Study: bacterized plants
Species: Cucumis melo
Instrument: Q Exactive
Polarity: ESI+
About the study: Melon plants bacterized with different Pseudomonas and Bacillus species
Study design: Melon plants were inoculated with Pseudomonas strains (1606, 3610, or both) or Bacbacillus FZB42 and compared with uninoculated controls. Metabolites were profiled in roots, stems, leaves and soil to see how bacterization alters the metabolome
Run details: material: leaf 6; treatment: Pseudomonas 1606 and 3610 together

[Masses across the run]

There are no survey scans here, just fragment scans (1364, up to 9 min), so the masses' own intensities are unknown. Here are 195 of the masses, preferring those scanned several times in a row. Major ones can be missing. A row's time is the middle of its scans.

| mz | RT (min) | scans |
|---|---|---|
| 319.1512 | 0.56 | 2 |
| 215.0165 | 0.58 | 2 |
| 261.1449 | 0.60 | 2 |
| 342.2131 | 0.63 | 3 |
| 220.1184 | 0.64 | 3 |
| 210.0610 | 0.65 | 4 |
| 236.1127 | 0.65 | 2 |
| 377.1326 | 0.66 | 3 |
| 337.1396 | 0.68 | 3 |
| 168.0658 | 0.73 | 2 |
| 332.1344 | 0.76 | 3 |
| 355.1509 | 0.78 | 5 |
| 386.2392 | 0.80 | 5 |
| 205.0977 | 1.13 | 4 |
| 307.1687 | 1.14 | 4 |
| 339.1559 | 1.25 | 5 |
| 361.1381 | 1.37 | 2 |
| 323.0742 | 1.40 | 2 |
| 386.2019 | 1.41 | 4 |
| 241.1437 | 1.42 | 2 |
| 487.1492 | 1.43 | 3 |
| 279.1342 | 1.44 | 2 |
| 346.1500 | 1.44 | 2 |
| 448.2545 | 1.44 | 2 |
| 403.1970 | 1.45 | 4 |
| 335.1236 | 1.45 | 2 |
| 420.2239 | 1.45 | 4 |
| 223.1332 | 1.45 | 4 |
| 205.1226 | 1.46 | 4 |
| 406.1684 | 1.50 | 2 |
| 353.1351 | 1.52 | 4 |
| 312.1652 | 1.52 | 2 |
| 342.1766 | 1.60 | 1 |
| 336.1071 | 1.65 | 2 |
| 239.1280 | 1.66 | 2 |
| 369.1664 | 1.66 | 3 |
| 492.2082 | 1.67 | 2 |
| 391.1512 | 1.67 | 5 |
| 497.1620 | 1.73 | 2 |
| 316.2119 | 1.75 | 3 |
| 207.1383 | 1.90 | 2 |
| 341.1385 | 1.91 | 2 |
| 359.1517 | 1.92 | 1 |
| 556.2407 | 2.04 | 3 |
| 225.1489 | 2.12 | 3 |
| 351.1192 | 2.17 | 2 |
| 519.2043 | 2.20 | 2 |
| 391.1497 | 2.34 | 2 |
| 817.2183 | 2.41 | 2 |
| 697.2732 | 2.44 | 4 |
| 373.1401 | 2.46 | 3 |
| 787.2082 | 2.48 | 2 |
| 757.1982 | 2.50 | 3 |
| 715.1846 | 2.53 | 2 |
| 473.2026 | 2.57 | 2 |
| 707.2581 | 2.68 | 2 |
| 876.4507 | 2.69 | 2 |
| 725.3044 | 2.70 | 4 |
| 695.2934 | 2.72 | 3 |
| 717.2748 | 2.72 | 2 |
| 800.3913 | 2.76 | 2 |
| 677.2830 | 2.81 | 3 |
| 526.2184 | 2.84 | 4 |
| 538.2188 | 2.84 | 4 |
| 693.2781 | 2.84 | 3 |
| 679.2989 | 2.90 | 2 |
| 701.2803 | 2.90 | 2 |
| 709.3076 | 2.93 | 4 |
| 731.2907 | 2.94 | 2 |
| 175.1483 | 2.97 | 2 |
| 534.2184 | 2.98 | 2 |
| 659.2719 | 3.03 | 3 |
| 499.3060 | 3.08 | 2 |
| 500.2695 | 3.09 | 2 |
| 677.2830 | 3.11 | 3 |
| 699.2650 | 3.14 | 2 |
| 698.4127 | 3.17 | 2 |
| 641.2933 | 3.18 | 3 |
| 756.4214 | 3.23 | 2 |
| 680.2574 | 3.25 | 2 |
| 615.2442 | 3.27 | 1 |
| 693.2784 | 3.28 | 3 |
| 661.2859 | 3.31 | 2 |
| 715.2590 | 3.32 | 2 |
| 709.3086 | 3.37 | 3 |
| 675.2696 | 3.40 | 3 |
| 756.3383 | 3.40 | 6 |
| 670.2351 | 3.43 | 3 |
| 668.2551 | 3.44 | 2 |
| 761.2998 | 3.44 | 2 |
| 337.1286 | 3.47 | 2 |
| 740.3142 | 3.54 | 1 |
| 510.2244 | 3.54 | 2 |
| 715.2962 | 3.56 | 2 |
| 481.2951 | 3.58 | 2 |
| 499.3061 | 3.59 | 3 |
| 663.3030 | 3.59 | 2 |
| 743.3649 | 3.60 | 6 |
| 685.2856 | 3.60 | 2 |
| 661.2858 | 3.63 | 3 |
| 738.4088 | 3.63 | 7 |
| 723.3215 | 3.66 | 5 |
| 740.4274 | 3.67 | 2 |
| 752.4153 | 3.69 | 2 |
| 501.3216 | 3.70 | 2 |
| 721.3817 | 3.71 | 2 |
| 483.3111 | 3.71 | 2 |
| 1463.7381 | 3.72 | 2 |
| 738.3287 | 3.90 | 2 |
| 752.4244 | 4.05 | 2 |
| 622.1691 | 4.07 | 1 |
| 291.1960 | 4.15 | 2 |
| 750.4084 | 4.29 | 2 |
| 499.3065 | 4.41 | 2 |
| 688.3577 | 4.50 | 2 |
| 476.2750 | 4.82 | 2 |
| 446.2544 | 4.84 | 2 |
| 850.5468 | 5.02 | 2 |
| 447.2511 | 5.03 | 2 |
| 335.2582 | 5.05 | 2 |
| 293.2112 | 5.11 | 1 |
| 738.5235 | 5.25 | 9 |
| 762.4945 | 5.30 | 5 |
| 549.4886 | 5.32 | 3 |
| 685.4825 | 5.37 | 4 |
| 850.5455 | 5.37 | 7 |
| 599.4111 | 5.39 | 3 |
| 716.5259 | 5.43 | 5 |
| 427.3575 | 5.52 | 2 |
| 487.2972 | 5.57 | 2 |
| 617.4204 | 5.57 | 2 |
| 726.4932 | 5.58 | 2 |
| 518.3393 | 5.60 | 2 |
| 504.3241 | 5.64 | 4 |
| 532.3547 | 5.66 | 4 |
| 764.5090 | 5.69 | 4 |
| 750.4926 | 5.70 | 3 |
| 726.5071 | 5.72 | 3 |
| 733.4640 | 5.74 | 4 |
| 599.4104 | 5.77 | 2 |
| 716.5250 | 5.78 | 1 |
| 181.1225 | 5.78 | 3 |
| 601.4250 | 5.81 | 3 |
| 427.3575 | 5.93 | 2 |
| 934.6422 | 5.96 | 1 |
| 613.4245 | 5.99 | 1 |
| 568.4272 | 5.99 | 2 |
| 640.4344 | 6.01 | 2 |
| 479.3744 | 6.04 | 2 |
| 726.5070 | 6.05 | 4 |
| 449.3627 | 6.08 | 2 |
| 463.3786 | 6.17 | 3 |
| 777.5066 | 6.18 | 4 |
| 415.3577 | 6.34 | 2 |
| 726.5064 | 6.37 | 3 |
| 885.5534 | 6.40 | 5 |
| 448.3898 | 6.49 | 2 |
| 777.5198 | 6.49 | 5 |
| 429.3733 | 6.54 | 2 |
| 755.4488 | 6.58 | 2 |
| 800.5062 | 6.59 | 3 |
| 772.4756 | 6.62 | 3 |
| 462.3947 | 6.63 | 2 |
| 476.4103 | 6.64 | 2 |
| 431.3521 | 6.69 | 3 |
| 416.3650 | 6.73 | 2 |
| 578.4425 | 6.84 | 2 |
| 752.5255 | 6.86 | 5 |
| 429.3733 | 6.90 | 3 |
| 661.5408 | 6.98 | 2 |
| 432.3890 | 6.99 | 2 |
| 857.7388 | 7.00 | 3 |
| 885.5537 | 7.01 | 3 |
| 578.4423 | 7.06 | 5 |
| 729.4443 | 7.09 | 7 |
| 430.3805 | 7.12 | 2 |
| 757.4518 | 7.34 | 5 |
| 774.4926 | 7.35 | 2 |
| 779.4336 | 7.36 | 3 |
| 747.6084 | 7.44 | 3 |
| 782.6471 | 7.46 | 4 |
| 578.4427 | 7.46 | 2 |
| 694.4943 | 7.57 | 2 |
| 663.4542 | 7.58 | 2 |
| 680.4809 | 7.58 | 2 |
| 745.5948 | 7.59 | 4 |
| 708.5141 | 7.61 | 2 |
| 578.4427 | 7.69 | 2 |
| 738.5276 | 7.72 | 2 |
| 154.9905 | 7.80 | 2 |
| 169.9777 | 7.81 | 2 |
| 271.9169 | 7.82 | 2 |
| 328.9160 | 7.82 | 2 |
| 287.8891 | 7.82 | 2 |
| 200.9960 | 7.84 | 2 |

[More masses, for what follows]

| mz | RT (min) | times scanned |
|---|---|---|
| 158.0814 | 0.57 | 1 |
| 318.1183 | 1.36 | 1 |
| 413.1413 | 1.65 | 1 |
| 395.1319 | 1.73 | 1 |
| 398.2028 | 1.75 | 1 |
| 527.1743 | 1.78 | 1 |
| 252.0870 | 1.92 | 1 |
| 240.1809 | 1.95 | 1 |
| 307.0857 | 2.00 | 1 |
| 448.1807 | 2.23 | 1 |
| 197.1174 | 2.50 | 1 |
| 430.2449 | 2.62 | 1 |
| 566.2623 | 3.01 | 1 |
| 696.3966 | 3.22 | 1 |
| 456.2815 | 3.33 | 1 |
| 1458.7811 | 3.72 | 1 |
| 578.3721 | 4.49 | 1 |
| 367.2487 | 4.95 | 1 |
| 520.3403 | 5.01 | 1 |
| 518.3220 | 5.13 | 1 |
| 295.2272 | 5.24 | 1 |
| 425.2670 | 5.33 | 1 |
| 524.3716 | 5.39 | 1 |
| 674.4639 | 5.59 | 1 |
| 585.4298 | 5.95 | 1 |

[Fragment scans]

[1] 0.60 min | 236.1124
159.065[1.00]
Tentatively triacetin, CC(=O)OCC(COC(C)=O)OC(C)=O (C9H14O6, [M+NH4]+). Confidence 0.58.
Candidates for C9H14O6 [M+NH4]+, with the chance of each:
  triacetin, CC(=O)OCC(COC(C)=O)OC(C)=O (0.58)
  other (0.42)
Peaks:
  159.065 C7H11O4+ (C2H7NO2 lost)

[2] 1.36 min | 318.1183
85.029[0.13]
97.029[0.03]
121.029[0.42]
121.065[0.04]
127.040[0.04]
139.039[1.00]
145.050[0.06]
[M+NH4]+ of C13H16O8; a weak lead is Benzoic acid + 1O, O-Hex, O=C(O)c1ccc(OC2OC(CO)C(O)C(O)C2O)cc1 or something close to it. Confidence 0.62.
Candidates for C13H16O8 [M+NH4]+, with the chance of each:
  Benzoic acid + 1O, O-Hex, O=C(O)c1ccc(OC2OC(CO)C(O)C(O)C2O)cc1 (0.14)
  glucosyl salicylate, O=C(OC1OC(CO)C(O)C(O)C1O)c1ccccc1O (0.04)
  1-(4-Hydroxybenzoyl)glucose, O=C(OC1OC(CO)C(O)C(O)C1O)c1ccc(O)cc1 (0.04)
  other (0.78)
Peaks:
  85.029 C4H5O2+
  121.029 C7H5O2+
  121.065 C8H9O+
  127.040 C6H7O3+
  139.039 C7H7O3+
  145.050 C6H9O4+

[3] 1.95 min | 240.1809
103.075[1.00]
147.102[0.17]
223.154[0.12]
Best structure, with high confidence: Tetraglyme, COCCOCCOCCOCCOC (C10H22O5, [M+NH4]+). Confidence 0.97.
Candidates for C10H22O5 [M+NH4]+, with the chance of each:
  Tetraglyme, COCCOCCOCCOCCOC (0.97)
  other (0.03)
Peaks:
  103.075 C5H11O2+ from *CCOCCOC
  147.102 C7H15O3+ from *CCOCCOCCOC
  223.154 C10H23O5+ (NH3 lost)

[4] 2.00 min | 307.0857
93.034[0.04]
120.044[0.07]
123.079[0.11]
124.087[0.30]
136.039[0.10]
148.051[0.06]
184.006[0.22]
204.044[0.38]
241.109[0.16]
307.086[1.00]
Likely Cc1cc(C)nc(NS(=O)(=O)c2ccc(NC=O)cc2)n1 (C13H14N4O3S, [M+H]+). Confidence 0.73.
Candidates for C13H14N4O3S [M+H]+, with the chance of each:
  Cc1cc(C)nc(NS(=O)(=O)c2ccc(NC=O)cc2)n1 (0.73)
  other (0.27)
Peaks:
  93.034 C6H5O+
  120.044 C7H6NO+ from *c1ccc(NC=O)cc1
  123.079 C6H9N3+•
  124.087 C6H10N3+ from *Nc1nc(C)cc(C)n1
  136.039 C7H6NO2+
  148.051 C7H6N3O+
  184.006 C7H6NO3S+ from *S(=O)(=O)c1ccc(NC=O)cc1
  204.044 C6H10N3O3S+
  241.109 C13H13N4O+ (H2O2S lost)
  307.086 C13H15N4O3S+ (precursor)

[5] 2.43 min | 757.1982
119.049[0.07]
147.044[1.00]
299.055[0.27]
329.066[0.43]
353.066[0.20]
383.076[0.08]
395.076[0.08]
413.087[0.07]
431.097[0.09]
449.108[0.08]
Isoorientin 2''-[p-coumaroyl-(->6)-glucoside], O=C(C=Cc1ccc(O)cc1)OCC1OC(OC2C(c3c(O)cc4oc(-c5ccc(O)c(O)c5)cc(=O)c4c3O)OC(CO)C(O)C2O)C(O)C(O)C1O or a close isomer (C36H36O18, [M+H]+). Confidence 0.99. Likely class: Flavonoids.
Candidates for C36H36O18 [M+H]+, with the chance of each:
  Isoorientin 2''-[p-coumaroyl-(->6)-glucoside], O=C(C=Cc1ccc(O)cc1)OCC1OC(OC2C(c3c(O)cc4oc(-c5ccc(O)c(O)c5)cc(=O)c4c3O)OC(CO)C(O)C2O)C(O)C(O)C1O (0.10)
  O=C(C=Cc1ccc(O)cc1)OCC1OC(Oc2cc3oc(-c4ccc(O)c(O)c4)cc(=O)c3c(O)c2C2OC(CO)C(O)C(O)C2O)C(O)C(O)C1O (in silico) (0.07)
  other (0.83)
Peaks:
  119.049 C8H7O+
  147.044 C9H7O2+
  299.055 C16H11O6+
  329.066 C17H13O7+
  353.066 C19H13O7+
  383.076 C20H15O8+
  395.076 C21H15O8+
  413.087 C21H17O9+
  431.097 C21H19O10+
  449.108 C21H21O11+

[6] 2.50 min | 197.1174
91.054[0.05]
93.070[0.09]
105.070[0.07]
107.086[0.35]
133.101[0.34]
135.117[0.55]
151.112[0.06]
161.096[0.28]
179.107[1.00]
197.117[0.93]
C11H16O3, seen as [M+H]+. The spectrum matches Loliolide, CC1(C)CC(O)CC2(C)OC(=O)C=C12 (MSI level 2).
Peaks:
  91.054 C7H7+
  93.070 C7H9+
  105.070 C8H9+ (C3H8O3 lost)
  107.086 C8H11+ (C3H6O3 lost)
  133.101 C10H13+ (CH2O2 + H2O lost)
  135.117 C10H15+ (CH2O3 lost)
  151.112 C10H15O+ (CH2O2 lost)
  161.096 C11H13O+ (2 H2O lost)
  179.107 C11H15O2+ (H2O lost)
  197.117 C11H17O3+ (precursor)

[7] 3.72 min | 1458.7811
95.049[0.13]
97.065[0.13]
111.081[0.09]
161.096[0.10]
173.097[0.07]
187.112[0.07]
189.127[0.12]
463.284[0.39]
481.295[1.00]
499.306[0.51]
[2M+NH4]+ of C38H56O13; a weak lead is Cucurbitacin B 2-O-beta-D-glucoside, CC(=O)OC(C)(C)C=CC(=O)C(C)(O)C1C(O)CC2(C)C3CC=C4C(CC(OC5OC(CO)C(O)C(O)C5O)C(=O)C4(C)C)C3(C)C(=O)CC12C or something close to it. This ion alone may not settle the call. Confidence 0.69.
Peaks:
  95.049 C6H7O+
  97.065 C6H9O+
  111.081 C7H11O+
  161.096 C11H13O+
  173.097 C12H13O+
  187.112 C13H15O+
  189.127 C13H17O+
  463.284 C30H39O4+
  481.295 C30H41O5+
  499.306 C30H43O6+

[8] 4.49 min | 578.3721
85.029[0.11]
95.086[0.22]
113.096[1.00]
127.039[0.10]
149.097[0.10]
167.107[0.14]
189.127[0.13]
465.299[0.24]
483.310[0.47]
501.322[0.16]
Likely Dihydrocucurbitacin b, CC(=O)OC(C)(C)CCC(=O)C(C)(O)C1C(O)CC2(C)C3CC=C4C(CC(O)C(=O)C4(C)C)C3(C)C(=O)CC12C (C32H48O8, [M+NH4]+). Confidence 0.74.
Candidates for C32H48O8 [M+NH4]+, with the chance of each:
  Dihydrocucurbitacin b, CC(=O)OC(C)(C)CCC(=O)C(C)(O)C1C(O)CC2(C)C3CC=C4C(CC(O)C(=O)C4(C)C)C3(C)C(=O)CC12C (0.74)
  CC(=O)OC(C)(C)CCC(=O)C(C)(O)C1C(O)CC2(C)C3C=CC45OCC3(C(=O)CC12C)C4CCC(O)C5(C)C (0.09)
  other (0.17)
Peaks:
  85.029 C4H5O2+
  95.086 C7H11+
  113.096 C7H13O+
  127.039 C6H7O3+
  149.097 C10H13O+
  167.107 C10H15O2+
  189.127 C13H17O+
  465.299 C30H41O4+
  483.310 C30H43O5+
  501.322 C30H45O6+ (C2H7NO2 lost)

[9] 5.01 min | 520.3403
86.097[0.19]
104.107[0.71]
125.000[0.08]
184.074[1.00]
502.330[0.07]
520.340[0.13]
[M+H]+ of LPC 18:2, C26H50NO7P (rule-based lipid annotation).
Peaks:
  86.097 C5H12N+
  104.107 C5H14NO+
  125.000 C2H6O4P+
  184.074 C5H15NO4P+
  502.330 C26H49NO6P+ (H2O lost)
  520.340 C26H51NO7P+ (precursor)

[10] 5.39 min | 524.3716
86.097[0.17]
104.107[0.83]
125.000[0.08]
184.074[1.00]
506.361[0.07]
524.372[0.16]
Lipid: LPC 18:0 (C26H54NO7P, [M+H]+).
Peaks:
  86.097 C5H12N+
  104.107 C5H14NO+
  125.000 C2H6O4P+
  184.074 C5H15NO4P+
  506.361 C26H53NO6P+ (H2O lost)
  524.372 C26H55NO7P+ (precursor)

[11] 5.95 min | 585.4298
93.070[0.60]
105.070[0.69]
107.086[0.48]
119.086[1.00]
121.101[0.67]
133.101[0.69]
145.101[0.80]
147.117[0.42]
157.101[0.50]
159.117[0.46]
Formula C40H56O3, ion [M+H]+. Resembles Antheraxanthin (CC(C=CC=C(C)C=CC1=C(C)CC(O)CC1(C)C)=CC=CC=C(C)C=CC=C(C)C=CC12OC1(C)CC(O)CC2(C)C) but not peak for peak; possibly an isomer.
Peaks:
  93.070 C7H9+
  105.070 C8H9+
  107.086 C8H11+
  119.086 C9H11+
  121.101 C9H13+
  133.101 C10H13+
  145.101 C11H13+
  147.117 C11H15+
  157.101 C12H13+
  159.117 C12H15+

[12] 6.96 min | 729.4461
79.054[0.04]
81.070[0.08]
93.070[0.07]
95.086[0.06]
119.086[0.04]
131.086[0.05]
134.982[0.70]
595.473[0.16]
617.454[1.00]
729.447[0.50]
CCC=CCC=CCC=CCCCCCCCC(=O)OCC(COP(=O)(O)OC)OC(=O)CCCCCCCC=CCC=CCC=CCC or a close isomer (C40H67O8P, [M+Na]+). Confidence 0.97.
Candidates for C40H67O8P [M+Na]+, with the chance of each:
  CCC=CCC=CCC=CCCCCCCCC(=O)OCC(COP(=O)(O)OC)OC(=O)CCCCCCCC=CCC=CCC=CCC (0.38)
  CCC=CCC=CCC=CCC=CCCCCCCC(=O)OC(COC(=O)CCCCCCCC=CCC=CCCC)COP(=O)(O)OC (0.07)
  other (0.55)
Peaks:
  79.054 C6H7+
  81.070 C6H9+
  93.070 C7H9+
  95.086 C7H11+
  119.086 C9H11+
  131.086 C10H11+
  134.982 CH5NaO4P+
  595.473 C39H63O4+
  729.447 C40H67NaO8P+ (precursor)

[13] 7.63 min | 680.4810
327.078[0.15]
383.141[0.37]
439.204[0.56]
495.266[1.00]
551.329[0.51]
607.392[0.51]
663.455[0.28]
Likely Tris(2,4-di-tert-butylphenyl)phosphate, CC(C)(C)c1ccc(OP(=O)(Oc2ccc(C(C)(C)C)cc2C(C)(C)C)Oc2ccc(C(C)(C)C)cc2C(C)(C)C)c(C(C)(C)C)c1 (C42H63O4P, [M+NH4]+). Confidence 0.84.
Candidates for C42H63O4P [M+NH4]+, with the chance of each:
  Tris(2,4-di-tert-butylphenyl)phosphate, CC(C)(C)c1ccc(OP(=O)(Oc2ccc(C(C)(C)C)cc2C(C)(C)C)Oc2ccc(C(C)(C)C)cc2C(C)(C)C)c(C(C)(C)C)c1 (0.84)
  other (0.16)
Peaks:
  327.078 C18H16O4P+
  383.141 C22H24O4P+
  439.204 C26H32O4P+
  495.266 C30H40O4P+
  551.329 C34H48O4P+
  607.392 C38H56O4P+ (C4H11N lost)
  663.455 C42H64O4P+ (NH3 lost)

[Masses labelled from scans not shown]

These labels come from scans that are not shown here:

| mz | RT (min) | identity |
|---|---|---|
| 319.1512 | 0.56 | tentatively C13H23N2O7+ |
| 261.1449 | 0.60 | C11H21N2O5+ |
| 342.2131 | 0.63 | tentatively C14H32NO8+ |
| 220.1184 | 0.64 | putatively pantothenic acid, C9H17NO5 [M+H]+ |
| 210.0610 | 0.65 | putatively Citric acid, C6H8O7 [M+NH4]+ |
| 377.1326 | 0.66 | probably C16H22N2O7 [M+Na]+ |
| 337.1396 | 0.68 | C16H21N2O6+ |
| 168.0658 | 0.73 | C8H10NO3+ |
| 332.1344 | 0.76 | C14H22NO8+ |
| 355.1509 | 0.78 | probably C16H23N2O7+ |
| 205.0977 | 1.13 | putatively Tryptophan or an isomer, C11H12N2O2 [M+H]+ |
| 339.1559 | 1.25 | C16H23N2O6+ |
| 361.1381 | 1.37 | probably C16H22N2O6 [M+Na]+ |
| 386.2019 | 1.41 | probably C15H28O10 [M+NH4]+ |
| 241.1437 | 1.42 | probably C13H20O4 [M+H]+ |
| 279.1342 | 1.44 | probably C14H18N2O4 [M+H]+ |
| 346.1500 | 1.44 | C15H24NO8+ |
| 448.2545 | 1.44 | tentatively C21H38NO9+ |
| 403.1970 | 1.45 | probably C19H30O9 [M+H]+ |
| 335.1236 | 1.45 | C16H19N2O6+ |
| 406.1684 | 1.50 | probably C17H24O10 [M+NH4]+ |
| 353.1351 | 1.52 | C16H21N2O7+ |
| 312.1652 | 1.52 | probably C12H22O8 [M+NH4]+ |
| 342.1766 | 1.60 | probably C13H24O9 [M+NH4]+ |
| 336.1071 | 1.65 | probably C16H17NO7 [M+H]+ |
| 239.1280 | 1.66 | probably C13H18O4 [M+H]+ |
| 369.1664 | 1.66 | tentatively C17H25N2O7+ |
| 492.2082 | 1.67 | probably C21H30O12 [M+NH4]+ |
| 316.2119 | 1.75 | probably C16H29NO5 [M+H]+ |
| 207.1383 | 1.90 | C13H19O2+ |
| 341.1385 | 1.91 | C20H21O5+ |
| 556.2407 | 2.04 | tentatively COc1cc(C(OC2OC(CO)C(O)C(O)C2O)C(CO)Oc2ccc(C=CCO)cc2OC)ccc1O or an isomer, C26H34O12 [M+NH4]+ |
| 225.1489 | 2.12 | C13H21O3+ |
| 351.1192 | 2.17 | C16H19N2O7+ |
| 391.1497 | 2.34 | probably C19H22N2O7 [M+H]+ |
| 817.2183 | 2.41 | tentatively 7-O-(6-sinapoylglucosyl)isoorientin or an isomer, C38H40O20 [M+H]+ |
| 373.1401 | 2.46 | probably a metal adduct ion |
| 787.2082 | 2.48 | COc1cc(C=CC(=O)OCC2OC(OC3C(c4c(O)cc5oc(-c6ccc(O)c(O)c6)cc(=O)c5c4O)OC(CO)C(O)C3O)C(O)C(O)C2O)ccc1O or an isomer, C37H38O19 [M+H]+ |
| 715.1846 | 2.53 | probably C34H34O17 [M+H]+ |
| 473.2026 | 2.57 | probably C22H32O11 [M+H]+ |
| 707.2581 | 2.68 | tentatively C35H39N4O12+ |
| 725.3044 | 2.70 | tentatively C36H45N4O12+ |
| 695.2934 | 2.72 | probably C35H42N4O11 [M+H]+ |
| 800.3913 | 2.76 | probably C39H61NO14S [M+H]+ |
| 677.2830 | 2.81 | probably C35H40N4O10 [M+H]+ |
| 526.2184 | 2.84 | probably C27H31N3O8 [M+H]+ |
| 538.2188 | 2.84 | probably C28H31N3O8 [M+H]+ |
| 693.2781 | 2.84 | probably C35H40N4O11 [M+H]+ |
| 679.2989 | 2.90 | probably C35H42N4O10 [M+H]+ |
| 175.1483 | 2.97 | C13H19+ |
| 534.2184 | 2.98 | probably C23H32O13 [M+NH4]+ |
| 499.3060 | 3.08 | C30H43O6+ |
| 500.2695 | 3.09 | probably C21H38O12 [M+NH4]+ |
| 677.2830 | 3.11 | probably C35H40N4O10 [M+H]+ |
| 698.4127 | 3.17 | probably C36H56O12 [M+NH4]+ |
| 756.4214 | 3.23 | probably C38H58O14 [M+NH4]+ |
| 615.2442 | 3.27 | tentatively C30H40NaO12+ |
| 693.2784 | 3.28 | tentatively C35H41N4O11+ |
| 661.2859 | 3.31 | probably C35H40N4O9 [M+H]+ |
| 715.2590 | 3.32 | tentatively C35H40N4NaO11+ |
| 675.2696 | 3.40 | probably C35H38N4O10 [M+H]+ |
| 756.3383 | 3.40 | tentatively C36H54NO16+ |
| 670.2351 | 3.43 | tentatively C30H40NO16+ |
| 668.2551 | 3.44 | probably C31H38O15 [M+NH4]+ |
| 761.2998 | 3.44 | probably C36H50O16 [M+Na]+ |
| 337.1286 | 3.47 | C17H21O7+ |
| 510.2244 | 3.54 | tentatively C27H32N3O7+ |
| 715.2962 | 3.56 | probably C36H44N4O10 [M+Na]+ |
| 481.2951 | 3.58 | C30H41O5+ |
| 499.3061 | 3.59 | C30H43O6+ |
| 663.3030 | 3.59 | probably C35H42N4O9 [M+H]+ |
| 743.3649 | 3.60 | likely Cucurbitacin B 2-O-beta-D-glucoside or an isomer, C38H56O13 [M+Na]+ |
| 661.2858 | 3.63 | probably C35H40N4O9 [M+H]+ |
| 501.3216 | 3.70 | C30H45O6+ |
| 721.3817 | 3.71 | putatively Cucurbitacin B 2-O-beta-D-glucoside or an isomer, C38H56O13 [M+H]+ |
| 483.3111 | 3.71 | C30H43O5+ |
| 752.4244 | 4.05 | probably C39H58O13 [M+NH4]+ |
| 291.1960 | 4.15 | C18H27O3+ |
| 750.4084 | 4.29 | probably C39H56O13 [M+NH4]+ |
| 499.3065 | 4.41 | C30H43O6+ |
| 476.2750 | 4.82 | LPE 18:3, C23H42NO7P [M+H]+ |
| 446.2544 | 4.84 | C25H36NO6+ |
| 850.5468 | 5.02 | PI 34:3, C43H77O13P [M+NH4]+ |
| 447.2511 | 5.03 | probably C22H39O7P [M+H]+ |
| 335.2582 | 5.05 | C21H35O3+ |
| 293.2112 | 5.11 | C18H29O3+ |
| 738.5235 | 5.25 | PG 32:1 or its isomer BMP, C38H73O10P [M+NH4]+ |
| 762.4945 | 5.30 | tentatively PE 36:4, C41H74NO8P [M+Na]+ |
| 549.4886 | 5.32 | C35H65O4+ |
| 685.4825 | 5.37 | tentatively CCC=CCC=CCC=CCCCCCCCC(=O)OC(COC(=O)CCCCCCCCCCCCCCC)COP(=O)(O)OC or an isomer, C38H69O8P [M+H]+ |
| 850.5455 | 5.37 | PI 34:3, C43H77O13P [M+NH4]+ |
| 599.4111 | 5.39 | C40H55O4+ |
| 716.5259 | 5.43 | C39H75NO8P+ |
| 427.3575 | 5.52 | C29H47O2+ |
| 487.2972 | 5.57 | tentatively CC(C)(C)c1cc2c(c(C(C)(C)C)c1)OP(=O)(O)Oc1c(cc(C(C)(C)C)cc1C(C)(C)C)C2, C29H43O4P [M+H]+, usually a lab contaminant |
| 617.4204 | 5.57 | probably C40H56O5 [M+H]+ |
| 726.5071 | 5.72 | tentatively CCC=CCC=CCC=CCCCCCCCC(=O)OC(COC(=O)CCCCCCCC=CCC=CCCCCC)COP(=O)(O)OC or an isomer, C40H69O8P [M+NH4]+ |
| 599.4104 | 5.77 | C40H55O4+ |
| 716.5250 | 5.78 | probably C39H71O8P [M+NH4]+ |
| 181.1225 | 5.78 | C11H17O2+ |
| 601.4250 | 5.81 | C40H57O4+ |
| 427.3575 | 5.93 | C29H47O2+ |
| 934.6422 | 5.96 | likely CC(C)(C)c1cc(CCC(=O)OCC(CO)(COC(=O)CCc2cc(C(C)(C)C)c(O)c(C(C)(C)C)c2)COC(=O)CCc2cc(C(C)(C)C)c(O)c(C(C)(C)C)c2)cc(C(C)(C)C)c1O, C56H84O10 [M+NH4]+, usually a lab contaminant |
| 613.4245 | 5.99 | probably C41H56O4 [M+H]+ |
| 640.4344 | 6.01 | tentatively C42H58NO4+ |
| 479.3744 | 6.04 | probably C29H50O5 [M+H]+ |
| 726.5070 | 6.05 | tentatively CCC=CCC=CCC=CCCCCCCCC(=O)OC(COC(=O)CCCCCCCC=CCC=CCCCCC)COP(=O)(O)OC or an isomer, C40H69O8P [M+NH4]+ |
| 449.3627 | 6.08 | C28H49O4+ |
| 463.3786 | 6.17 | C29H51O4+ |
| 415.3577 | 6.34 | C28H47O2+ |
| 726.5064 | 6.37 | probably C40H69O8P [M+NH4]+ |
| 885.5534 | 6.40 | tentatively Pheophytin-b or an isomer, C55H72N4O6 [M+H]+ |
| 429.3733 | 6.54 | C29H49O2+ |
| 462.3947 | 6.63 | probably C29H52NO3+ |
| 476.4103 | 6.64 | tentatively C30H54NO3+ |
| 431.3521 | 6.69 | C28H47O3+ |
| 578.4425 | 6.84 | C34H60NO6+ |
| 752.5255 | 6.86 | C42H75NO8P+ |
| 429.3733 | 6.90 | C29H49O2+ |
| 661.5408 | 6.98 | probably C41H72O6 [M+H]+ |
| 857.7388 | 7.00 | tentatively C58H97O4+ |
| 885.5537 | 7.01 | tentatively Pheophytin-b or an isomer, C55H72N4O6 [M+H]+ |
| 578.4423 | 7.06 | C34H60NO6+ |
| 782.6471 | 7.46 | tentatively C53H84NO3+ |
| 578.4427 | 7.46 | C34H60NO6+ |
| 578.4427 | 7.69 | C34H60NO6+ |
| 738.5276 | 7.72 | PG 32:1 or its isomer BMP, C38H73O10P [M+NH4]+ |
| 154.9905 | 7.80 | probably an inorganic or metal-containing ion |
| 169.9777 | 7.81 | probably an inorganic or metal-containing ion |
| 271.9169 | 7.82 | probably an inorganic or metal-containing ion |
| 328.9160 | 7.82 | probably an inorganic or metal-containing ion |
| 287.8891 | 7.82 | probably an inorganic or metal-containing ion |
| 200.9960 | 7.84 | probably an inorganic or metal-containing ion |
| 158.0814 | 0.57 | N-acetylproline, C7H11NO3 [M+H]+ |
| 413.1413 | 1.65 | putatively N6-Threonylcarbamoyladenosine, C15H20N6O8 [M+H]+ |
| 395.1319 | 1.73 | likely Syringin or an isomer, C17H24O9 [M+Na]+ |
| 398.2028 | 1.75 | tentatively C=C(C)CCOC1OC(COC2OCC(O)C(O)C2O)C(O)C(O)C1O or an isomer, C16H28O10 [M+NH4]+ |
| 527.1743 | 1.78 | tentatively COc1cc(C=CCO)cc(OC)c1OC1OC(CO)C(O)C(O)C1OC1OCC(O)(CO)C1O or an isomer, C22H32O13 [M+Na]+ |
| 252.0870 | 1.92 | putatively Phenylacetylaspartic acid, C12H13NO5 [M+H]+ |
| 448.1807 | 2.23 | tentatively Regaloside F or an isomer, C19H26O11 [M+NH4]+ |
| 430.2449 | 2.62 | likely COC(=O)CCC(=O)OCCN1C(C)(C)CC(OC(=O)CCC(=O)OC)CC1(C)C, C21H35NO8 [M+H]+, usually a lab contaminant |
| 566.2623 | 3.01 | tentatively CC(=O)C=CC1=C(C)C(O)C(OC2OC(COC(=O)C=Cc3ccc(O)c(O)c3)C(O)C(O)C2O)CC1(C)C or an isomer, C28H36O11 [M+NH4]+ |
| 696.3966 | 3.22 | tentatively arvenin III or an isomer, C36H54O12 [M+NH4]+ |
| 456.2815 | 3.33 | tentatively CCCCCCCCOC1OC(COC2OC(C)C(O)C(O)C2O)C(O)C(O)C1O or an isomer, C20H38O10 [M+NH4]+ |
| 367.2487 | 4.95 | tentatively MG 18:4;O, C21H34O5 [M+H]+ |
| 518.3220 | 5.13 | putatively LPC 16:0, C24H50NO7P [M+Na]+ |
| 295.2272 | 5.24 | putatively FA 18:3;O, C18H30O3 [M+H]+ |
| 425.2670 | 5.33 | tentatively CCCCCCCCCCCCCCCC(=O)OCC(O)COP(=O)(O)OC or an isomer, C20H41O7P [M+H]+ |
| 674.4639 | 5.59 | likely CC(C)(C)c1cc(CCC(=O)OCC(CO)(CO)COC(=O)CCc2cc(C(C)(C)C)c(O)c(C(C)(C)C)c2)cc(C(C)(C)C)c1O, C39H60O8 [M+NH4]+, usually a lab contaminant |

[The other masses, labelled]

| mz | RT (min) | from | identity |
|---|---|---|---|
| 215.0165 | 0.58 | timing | probably [M+Na]+ of the molecule that gives 210.0610 (putatively Citric acid) |
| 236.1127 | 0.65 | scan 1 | tentatively triacetin, C9H14O6 [M+NH4]+ |
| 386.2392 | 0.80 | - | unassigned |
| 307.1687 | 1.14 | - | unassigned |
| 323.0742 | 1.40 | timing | probably [M+Na]+ of the molecule that gives 318.1183 (tentatively Benzoic acid + 1O, O-Hex or an isomer) |
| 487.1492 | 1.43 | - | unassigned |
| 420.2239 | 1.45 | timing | probably [M+NH4]+ of the molecule that gives 403.1970 (C19H30O9) |
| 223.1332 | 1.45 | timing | probably [M+H-H2O]+ of the molecule that gives 241.1437 (C13H20O4) |
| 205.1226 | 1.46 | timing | probably [M+H-2H2O]+ of the molecule that gives 241.1437 (C13H20O4) |
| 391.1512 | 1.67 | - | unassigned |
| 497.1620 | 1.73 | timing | probably [M+Na]+ of the molecule that gives 492.2082 (C21H30O12) |
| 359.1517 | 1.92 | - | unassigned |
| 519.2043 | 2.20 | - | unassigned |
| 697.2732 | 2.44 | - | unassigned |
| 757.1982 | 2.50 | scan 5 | Isoorientin 2''-[p-coumaroyl-(->6)-glucoside] or an isomer, C36H36O18 [M+H]+ |
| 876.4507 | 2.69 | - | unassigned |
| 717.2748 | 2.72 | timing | probably [M+Na]+ of the molecule that gives 695.2934 (C35H42N4O11) |
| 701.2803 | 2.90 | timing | probably [M+Na]+ of the molecule that gives 679.2989 (C35H42N4O10) |
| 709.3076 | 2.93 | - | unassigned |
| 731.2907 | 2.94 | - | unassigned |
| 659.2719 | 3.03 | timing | probably [M+H-H2O]+ of the molecule that gives 677.2830 (C35H40N4O10) |
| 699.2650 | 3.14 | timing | probably [M+Na]+ of the molecule that gives 677.2830 (C35H40N4O10) |
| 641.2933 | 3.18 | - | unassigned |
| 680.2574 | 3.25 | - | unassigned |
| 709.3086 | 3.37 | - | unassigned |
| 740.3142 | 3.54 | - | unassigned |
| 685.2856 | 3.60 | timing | probably [M+Na]+ of the molecule that gives 663.3030 (C35H42N4O9) |
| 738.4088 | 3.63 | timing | probably [M+NH4]+ of the molecule that gives 721.3817 (putatively Cucurbitacin B 2-O-beta-D-glucoside or an isomer) |
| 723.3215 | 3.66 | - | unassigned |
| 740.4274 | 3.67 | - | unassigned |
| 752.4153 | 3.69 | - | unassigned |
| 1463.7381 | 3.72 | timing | probably [2M+Na]+ of the molecule that gives 721.3817 (putatively Cucurbitacin B 2-O-beta-D-glucoside or an isomer) |
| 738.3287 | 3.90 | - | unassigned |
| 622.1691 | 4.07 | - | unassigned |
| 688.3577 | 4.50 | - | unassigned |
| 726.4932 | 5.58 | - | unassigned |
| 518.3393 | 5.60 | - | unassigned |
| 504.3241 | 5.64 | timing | probably [M+NH4]+ of the molecule that gives 487.2972 (C29H43O4P), usually a lab contaminant |
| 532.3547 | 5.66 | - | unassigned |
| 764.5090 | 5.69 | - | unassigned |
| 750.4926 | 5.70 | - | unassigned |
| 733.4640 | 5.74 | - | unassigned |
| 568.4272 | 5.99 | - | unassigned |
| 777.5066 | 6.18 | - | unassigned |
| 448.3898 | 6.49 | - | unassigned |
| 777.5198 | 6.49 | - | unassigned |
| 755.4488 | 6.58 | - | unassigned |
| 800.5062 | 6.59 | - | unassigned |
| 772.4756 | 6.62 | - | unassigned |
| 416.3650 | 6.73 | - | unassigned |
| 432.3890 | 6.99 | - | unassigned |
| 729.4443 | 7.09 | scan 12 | CCC=CCC=CCC=CCCCCCCCC(=O)OCC(COP(=O)(O)OC)OC(=O)CCCCCCCC=CCC=CCC=CCC or an isomer, C40H67O8P [M+Na]+ |
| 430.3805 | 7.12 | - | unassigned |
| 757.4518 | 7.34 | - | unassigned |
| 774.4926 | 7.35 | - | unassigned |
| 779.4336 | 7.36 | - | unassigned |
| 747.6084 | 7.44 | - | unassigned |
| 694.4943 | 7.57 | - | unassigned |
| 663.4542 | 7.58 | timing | probably [M+H]+ of the molecule that gives 680.4809 (likely Tris(2,4-di-tert-butylphenyl)phosphate), usually a lab contaminant |
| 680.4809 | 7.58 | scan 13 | likely Tris(2,4-di-tert-butylphenyl)phosphate, C42H63O4P [M+NH4]+, usually a lab contaminant |
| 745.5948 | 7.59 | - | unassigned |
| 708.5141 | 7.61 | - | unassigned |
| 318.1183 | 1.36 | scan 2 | tentatively Benzoic acid + 1O, O-Hex or an isomer, C13H16O8 [M+NH4]+ |
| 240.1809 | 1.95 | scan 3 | Tetraglyme, C10H22O5 [M+NH4]+, usually a lab contaminant |
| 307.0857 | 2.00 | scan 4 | likely Cc1cc(C)nc(NS(=O)(=O)c2ccc(NC=O)cc2)n1, C13H14N4O3S [M+H]+ |
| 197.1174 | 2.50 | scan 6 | putatively Loliolide, C11H16O3 [M+H]+ |
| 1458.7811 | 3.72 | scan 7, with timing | probably [2M+NH4]+ of the molecule that gives 721.3817 (putatively Cucurbitacin B 2-O-beta-D-glucoside or an isomer) |
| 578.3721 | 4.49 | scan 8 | likely Dihydrocucurbitacin b, C32H48O8 [M+NH4]+ |
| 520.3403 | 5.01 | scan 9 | LPC 18:2, C26H50NO7P [M+H]+ |
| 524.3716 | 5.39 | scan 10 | LPC 18:0, C26H54NO7P [M+H]+ |
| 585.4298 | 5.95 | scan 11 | tentatively Antheraxanthin or an isomer, C40H56O3 [M+H]+ |

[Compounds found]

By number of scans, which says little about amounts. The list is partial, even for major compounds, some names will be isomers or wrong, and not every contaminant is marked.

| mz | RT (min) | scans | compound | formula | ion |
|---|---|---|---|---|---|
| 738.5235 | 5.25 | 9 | PG 32:1 or its isomer BMP | C38H73O10P | [M+NH4]+ |
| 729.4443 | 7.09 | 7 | CCC=CCC=CCC=CCCCCCCCC(=O)OCC(COP(=O)(O)OC)OC(=O)CCCCCCCC=CCC=CCC=CCC or an isomer | C40H67O8P | [M+Na]+ |
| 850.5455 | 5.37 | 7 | PI 34:3 | C43H77O13P | [M+NH4]+ |
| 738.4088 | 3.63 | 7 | putatively Cucurbitacin B 2-O-beta-D-glucoside or an isomer | C38H56O13 | probably [M+NH4]+ |
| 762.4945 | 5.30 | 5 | tentatively PE 36:4 | C41H74NO8P | [M+Na]+ |
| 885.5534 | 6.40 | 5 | tentatively Pheophytin-b or an isomer | C55H72N4O6 | [M+H]+ |
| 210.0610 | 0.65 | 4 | putatively Citric acid | C6H8O7 | [M+NH4]+ |
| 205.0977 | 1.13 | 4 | putatively Tryptophan or an isomer | C11H12N2O2 | [M+H]+ |
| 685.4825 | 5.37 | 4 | tentatively CCC=CCC=CCC=CCCCCCCCC(=O)OC(COC(=O)CCCCCCCCCCCCCCC)COP(=O)(O)OC or an isomer | C38H69O8P | [M+H]+ |
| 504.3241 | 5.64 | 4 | tentatively CC(C)(C)c1cc2c(c(C(C)(C)C)c1)OP(=O)(O)Oc1c(cc(C(C)(C)C)cc1C(C)(C)C)C2, usually a lab contaminant | C29H43O4P | probably [M+NH4]+ |
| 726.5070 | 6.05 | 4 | tentatively CCC=CCC=CCC=CCCCCCCCC(=O)OC(COC(=O)CCCCCCCC=CCC=CCCCCC)COP(=O)(O)OC or an isomer | C40H69O8P | [M+NH4]+ |
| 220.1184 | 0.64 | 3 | putatively pantothenic acid | C9H17NO5 | [M+H]+ |
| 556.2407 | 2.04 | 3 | tentatively COc1cc(C(OC2OC(CO)C(O)C(O)C2O)C(CO)Oc2ccc(C=CCO)cc2OC)ccc1O or an isomer | C26H34O12 | [M+NH4]+ |
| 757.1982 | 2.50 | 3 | Isoorientin 2''-[p-coumaroyl-(->6)-glucoside] or an isomer | C36H36O18 | [M+H]+ |
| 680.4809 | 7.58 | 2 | likely Tris(2,4-di-tert-butylphenyl)phosphate, usually a lab contaminant | C42H63O4P | [M+NH4]+ |
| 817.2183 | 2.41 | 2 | tentatively 7-O-(6-sinapoylglucosyl)isoorientin or an isomer | C38H40O20 | [M+H]+ |
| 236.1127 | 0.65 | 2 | tentatively triacetin | C9H14O6 | [M+NH4]+ |
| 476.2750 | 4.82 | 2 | LPE 18:3 | C23H42NO7P | [M+H]+ |
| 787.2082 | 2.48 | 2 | COc1cc(C=CC(=O)OCC2OC(OC3C(c4c(O)cc5oc(-c6ccc(O)c(O)c6)cc(=O)c5c4O)OC(CO)C(O)C3O)C(O)C(O)C2O)ccc1O or an isomer | C37H38O19 | [M+H]+ |
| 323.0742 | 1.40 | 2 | tentatively Benzoic acid + 1O, O-Hex or an isomer | C13H16O8 | probably [M+Na]+ |
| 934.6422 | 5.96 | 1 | likely CC(C)(C)c1cc(CCC(=O)OCC(CO)(COC(=O)CCc2cc(C(C)(C)C)c(O)c(C(C)(C)C)c2)COC(=O)CCc2cc(C(C)(C)C)c(O)c(C(C)(C)C)c2)cc(C(C)(C)C)c1O, usually a lab contaminant | C56H84O10 | [M+NH4]+ |
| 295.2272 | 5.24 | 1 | putatively FA 18:3;O | C18H30O3 | [M+H]+ |
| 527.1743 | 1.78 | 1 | tentatively COc1cc(C=CCO)cc(OC)c1OC1OC(CO)C(O)C(O)C1OC1OCC(O)(CO)C1O or an isomer | C22H32O13 | [M+Na]+ |
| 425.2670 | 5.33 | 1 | tentatively CCCCCCCCCCCCCCCC(=O)OCC(O)COP(=O)(O)OC or an isomer | C20H41O7P | [M+H]+ |
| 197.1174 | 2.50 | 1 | putatively Loliolide | C11H16O3 | [M+H]+ |
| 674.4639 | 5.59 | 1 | likely CC(C)(C)c1cc(CCC(=O)OCC(CO)(CO)COC(=O)CCc2cc(C(C)(C)C)c(O)c(C(C)(C)C)c2)cc(C(C)(C)C)c1O, usually a lab contaminant | C39H60O8 | [M+NH4]+ |
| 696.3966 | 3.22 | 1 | tentatively arvenin III or an isomer | C36H54O12 | [M+NH4]+ |
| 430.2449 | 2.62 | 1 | likely COC(=O)CCC(=O)OCCN1C(C)(C)CC(OC(=O)CCC(=O)OC)CC1(C)C, usually a lab contaminant | C21H35NO8 | [M+H]+ |
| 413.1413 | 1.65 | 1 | putatively N6-Threonylcarbamoyladenosine | C15H20N6O8 | [M+H]+ |
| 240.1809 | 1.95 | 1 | Tetraglyme, usually a lab contaminant | C10H22O5 | [M+NH4]+ |
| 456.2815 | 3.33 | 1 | tentatively CCCCCCCCOC1OC(COC2OC(C)C(O)C(O)C2O)C(O)C(O)C1O or an isomer | C20H38O10 | [M+NH4]+ |
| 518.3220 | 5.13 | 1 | putatively LPC 16:0 | C24H50NO7P | [M+Na]+ |
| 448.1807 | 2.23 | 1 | tentatively Regaloside F or an isomer | C19H26O11 | [M+NH4]+ |
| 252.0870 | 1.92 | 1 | putatively Phenylacetylaspartic acid | C12H13NO5 | [M+H]+ |
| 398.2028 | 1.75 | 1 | tentatively C=C(C)CCOC1OC(COC2OCC(O)C(O)C2O)C(O)C(O)C1O or an isomer | C16H28O10 | [M+NH4]+ |
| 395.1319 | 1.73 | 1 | likely Syringin or an isomer | C17H24O9 | [M+Na]+ |
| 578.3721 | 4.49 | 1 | likely Dihydrocucurbitacin b | C32H48O8 | [M+NH4]+ |
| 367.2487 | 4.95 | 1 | tentatively MG 18:4;O | C21H34O5 | [M+H]+ |
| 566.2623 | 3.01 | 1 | tentatively CC(=O)C=CC1=C(C)C(O)C(OC2OC(COC(=O)C=Cc3ccc(O)c(O)c3)C(O)C(O)C2O)CC1(C)C or an isomer | C28H36O11 | [M+NH4]+ |
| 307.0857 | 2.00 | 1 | likely Cc1cc(C)nc(NS(=O)(=O)c2ccc(NC=O)cc2)n1 | C13H14N4O3S | [M+H]+ |
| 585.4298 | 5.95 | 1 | tentatively Antheraxanthin or an isomer | C40H56O3 | [M+H]+ |
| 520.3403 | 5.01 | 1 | LPC 18:2 | C26H50NO7P | [M+H]+ |
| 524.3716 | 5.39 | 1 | LPC 18:0 | C26H54NO7P | [M+H]+ |
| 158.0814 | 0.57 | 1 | N-acetylproline | C7H11NO3 | [M+H]+ |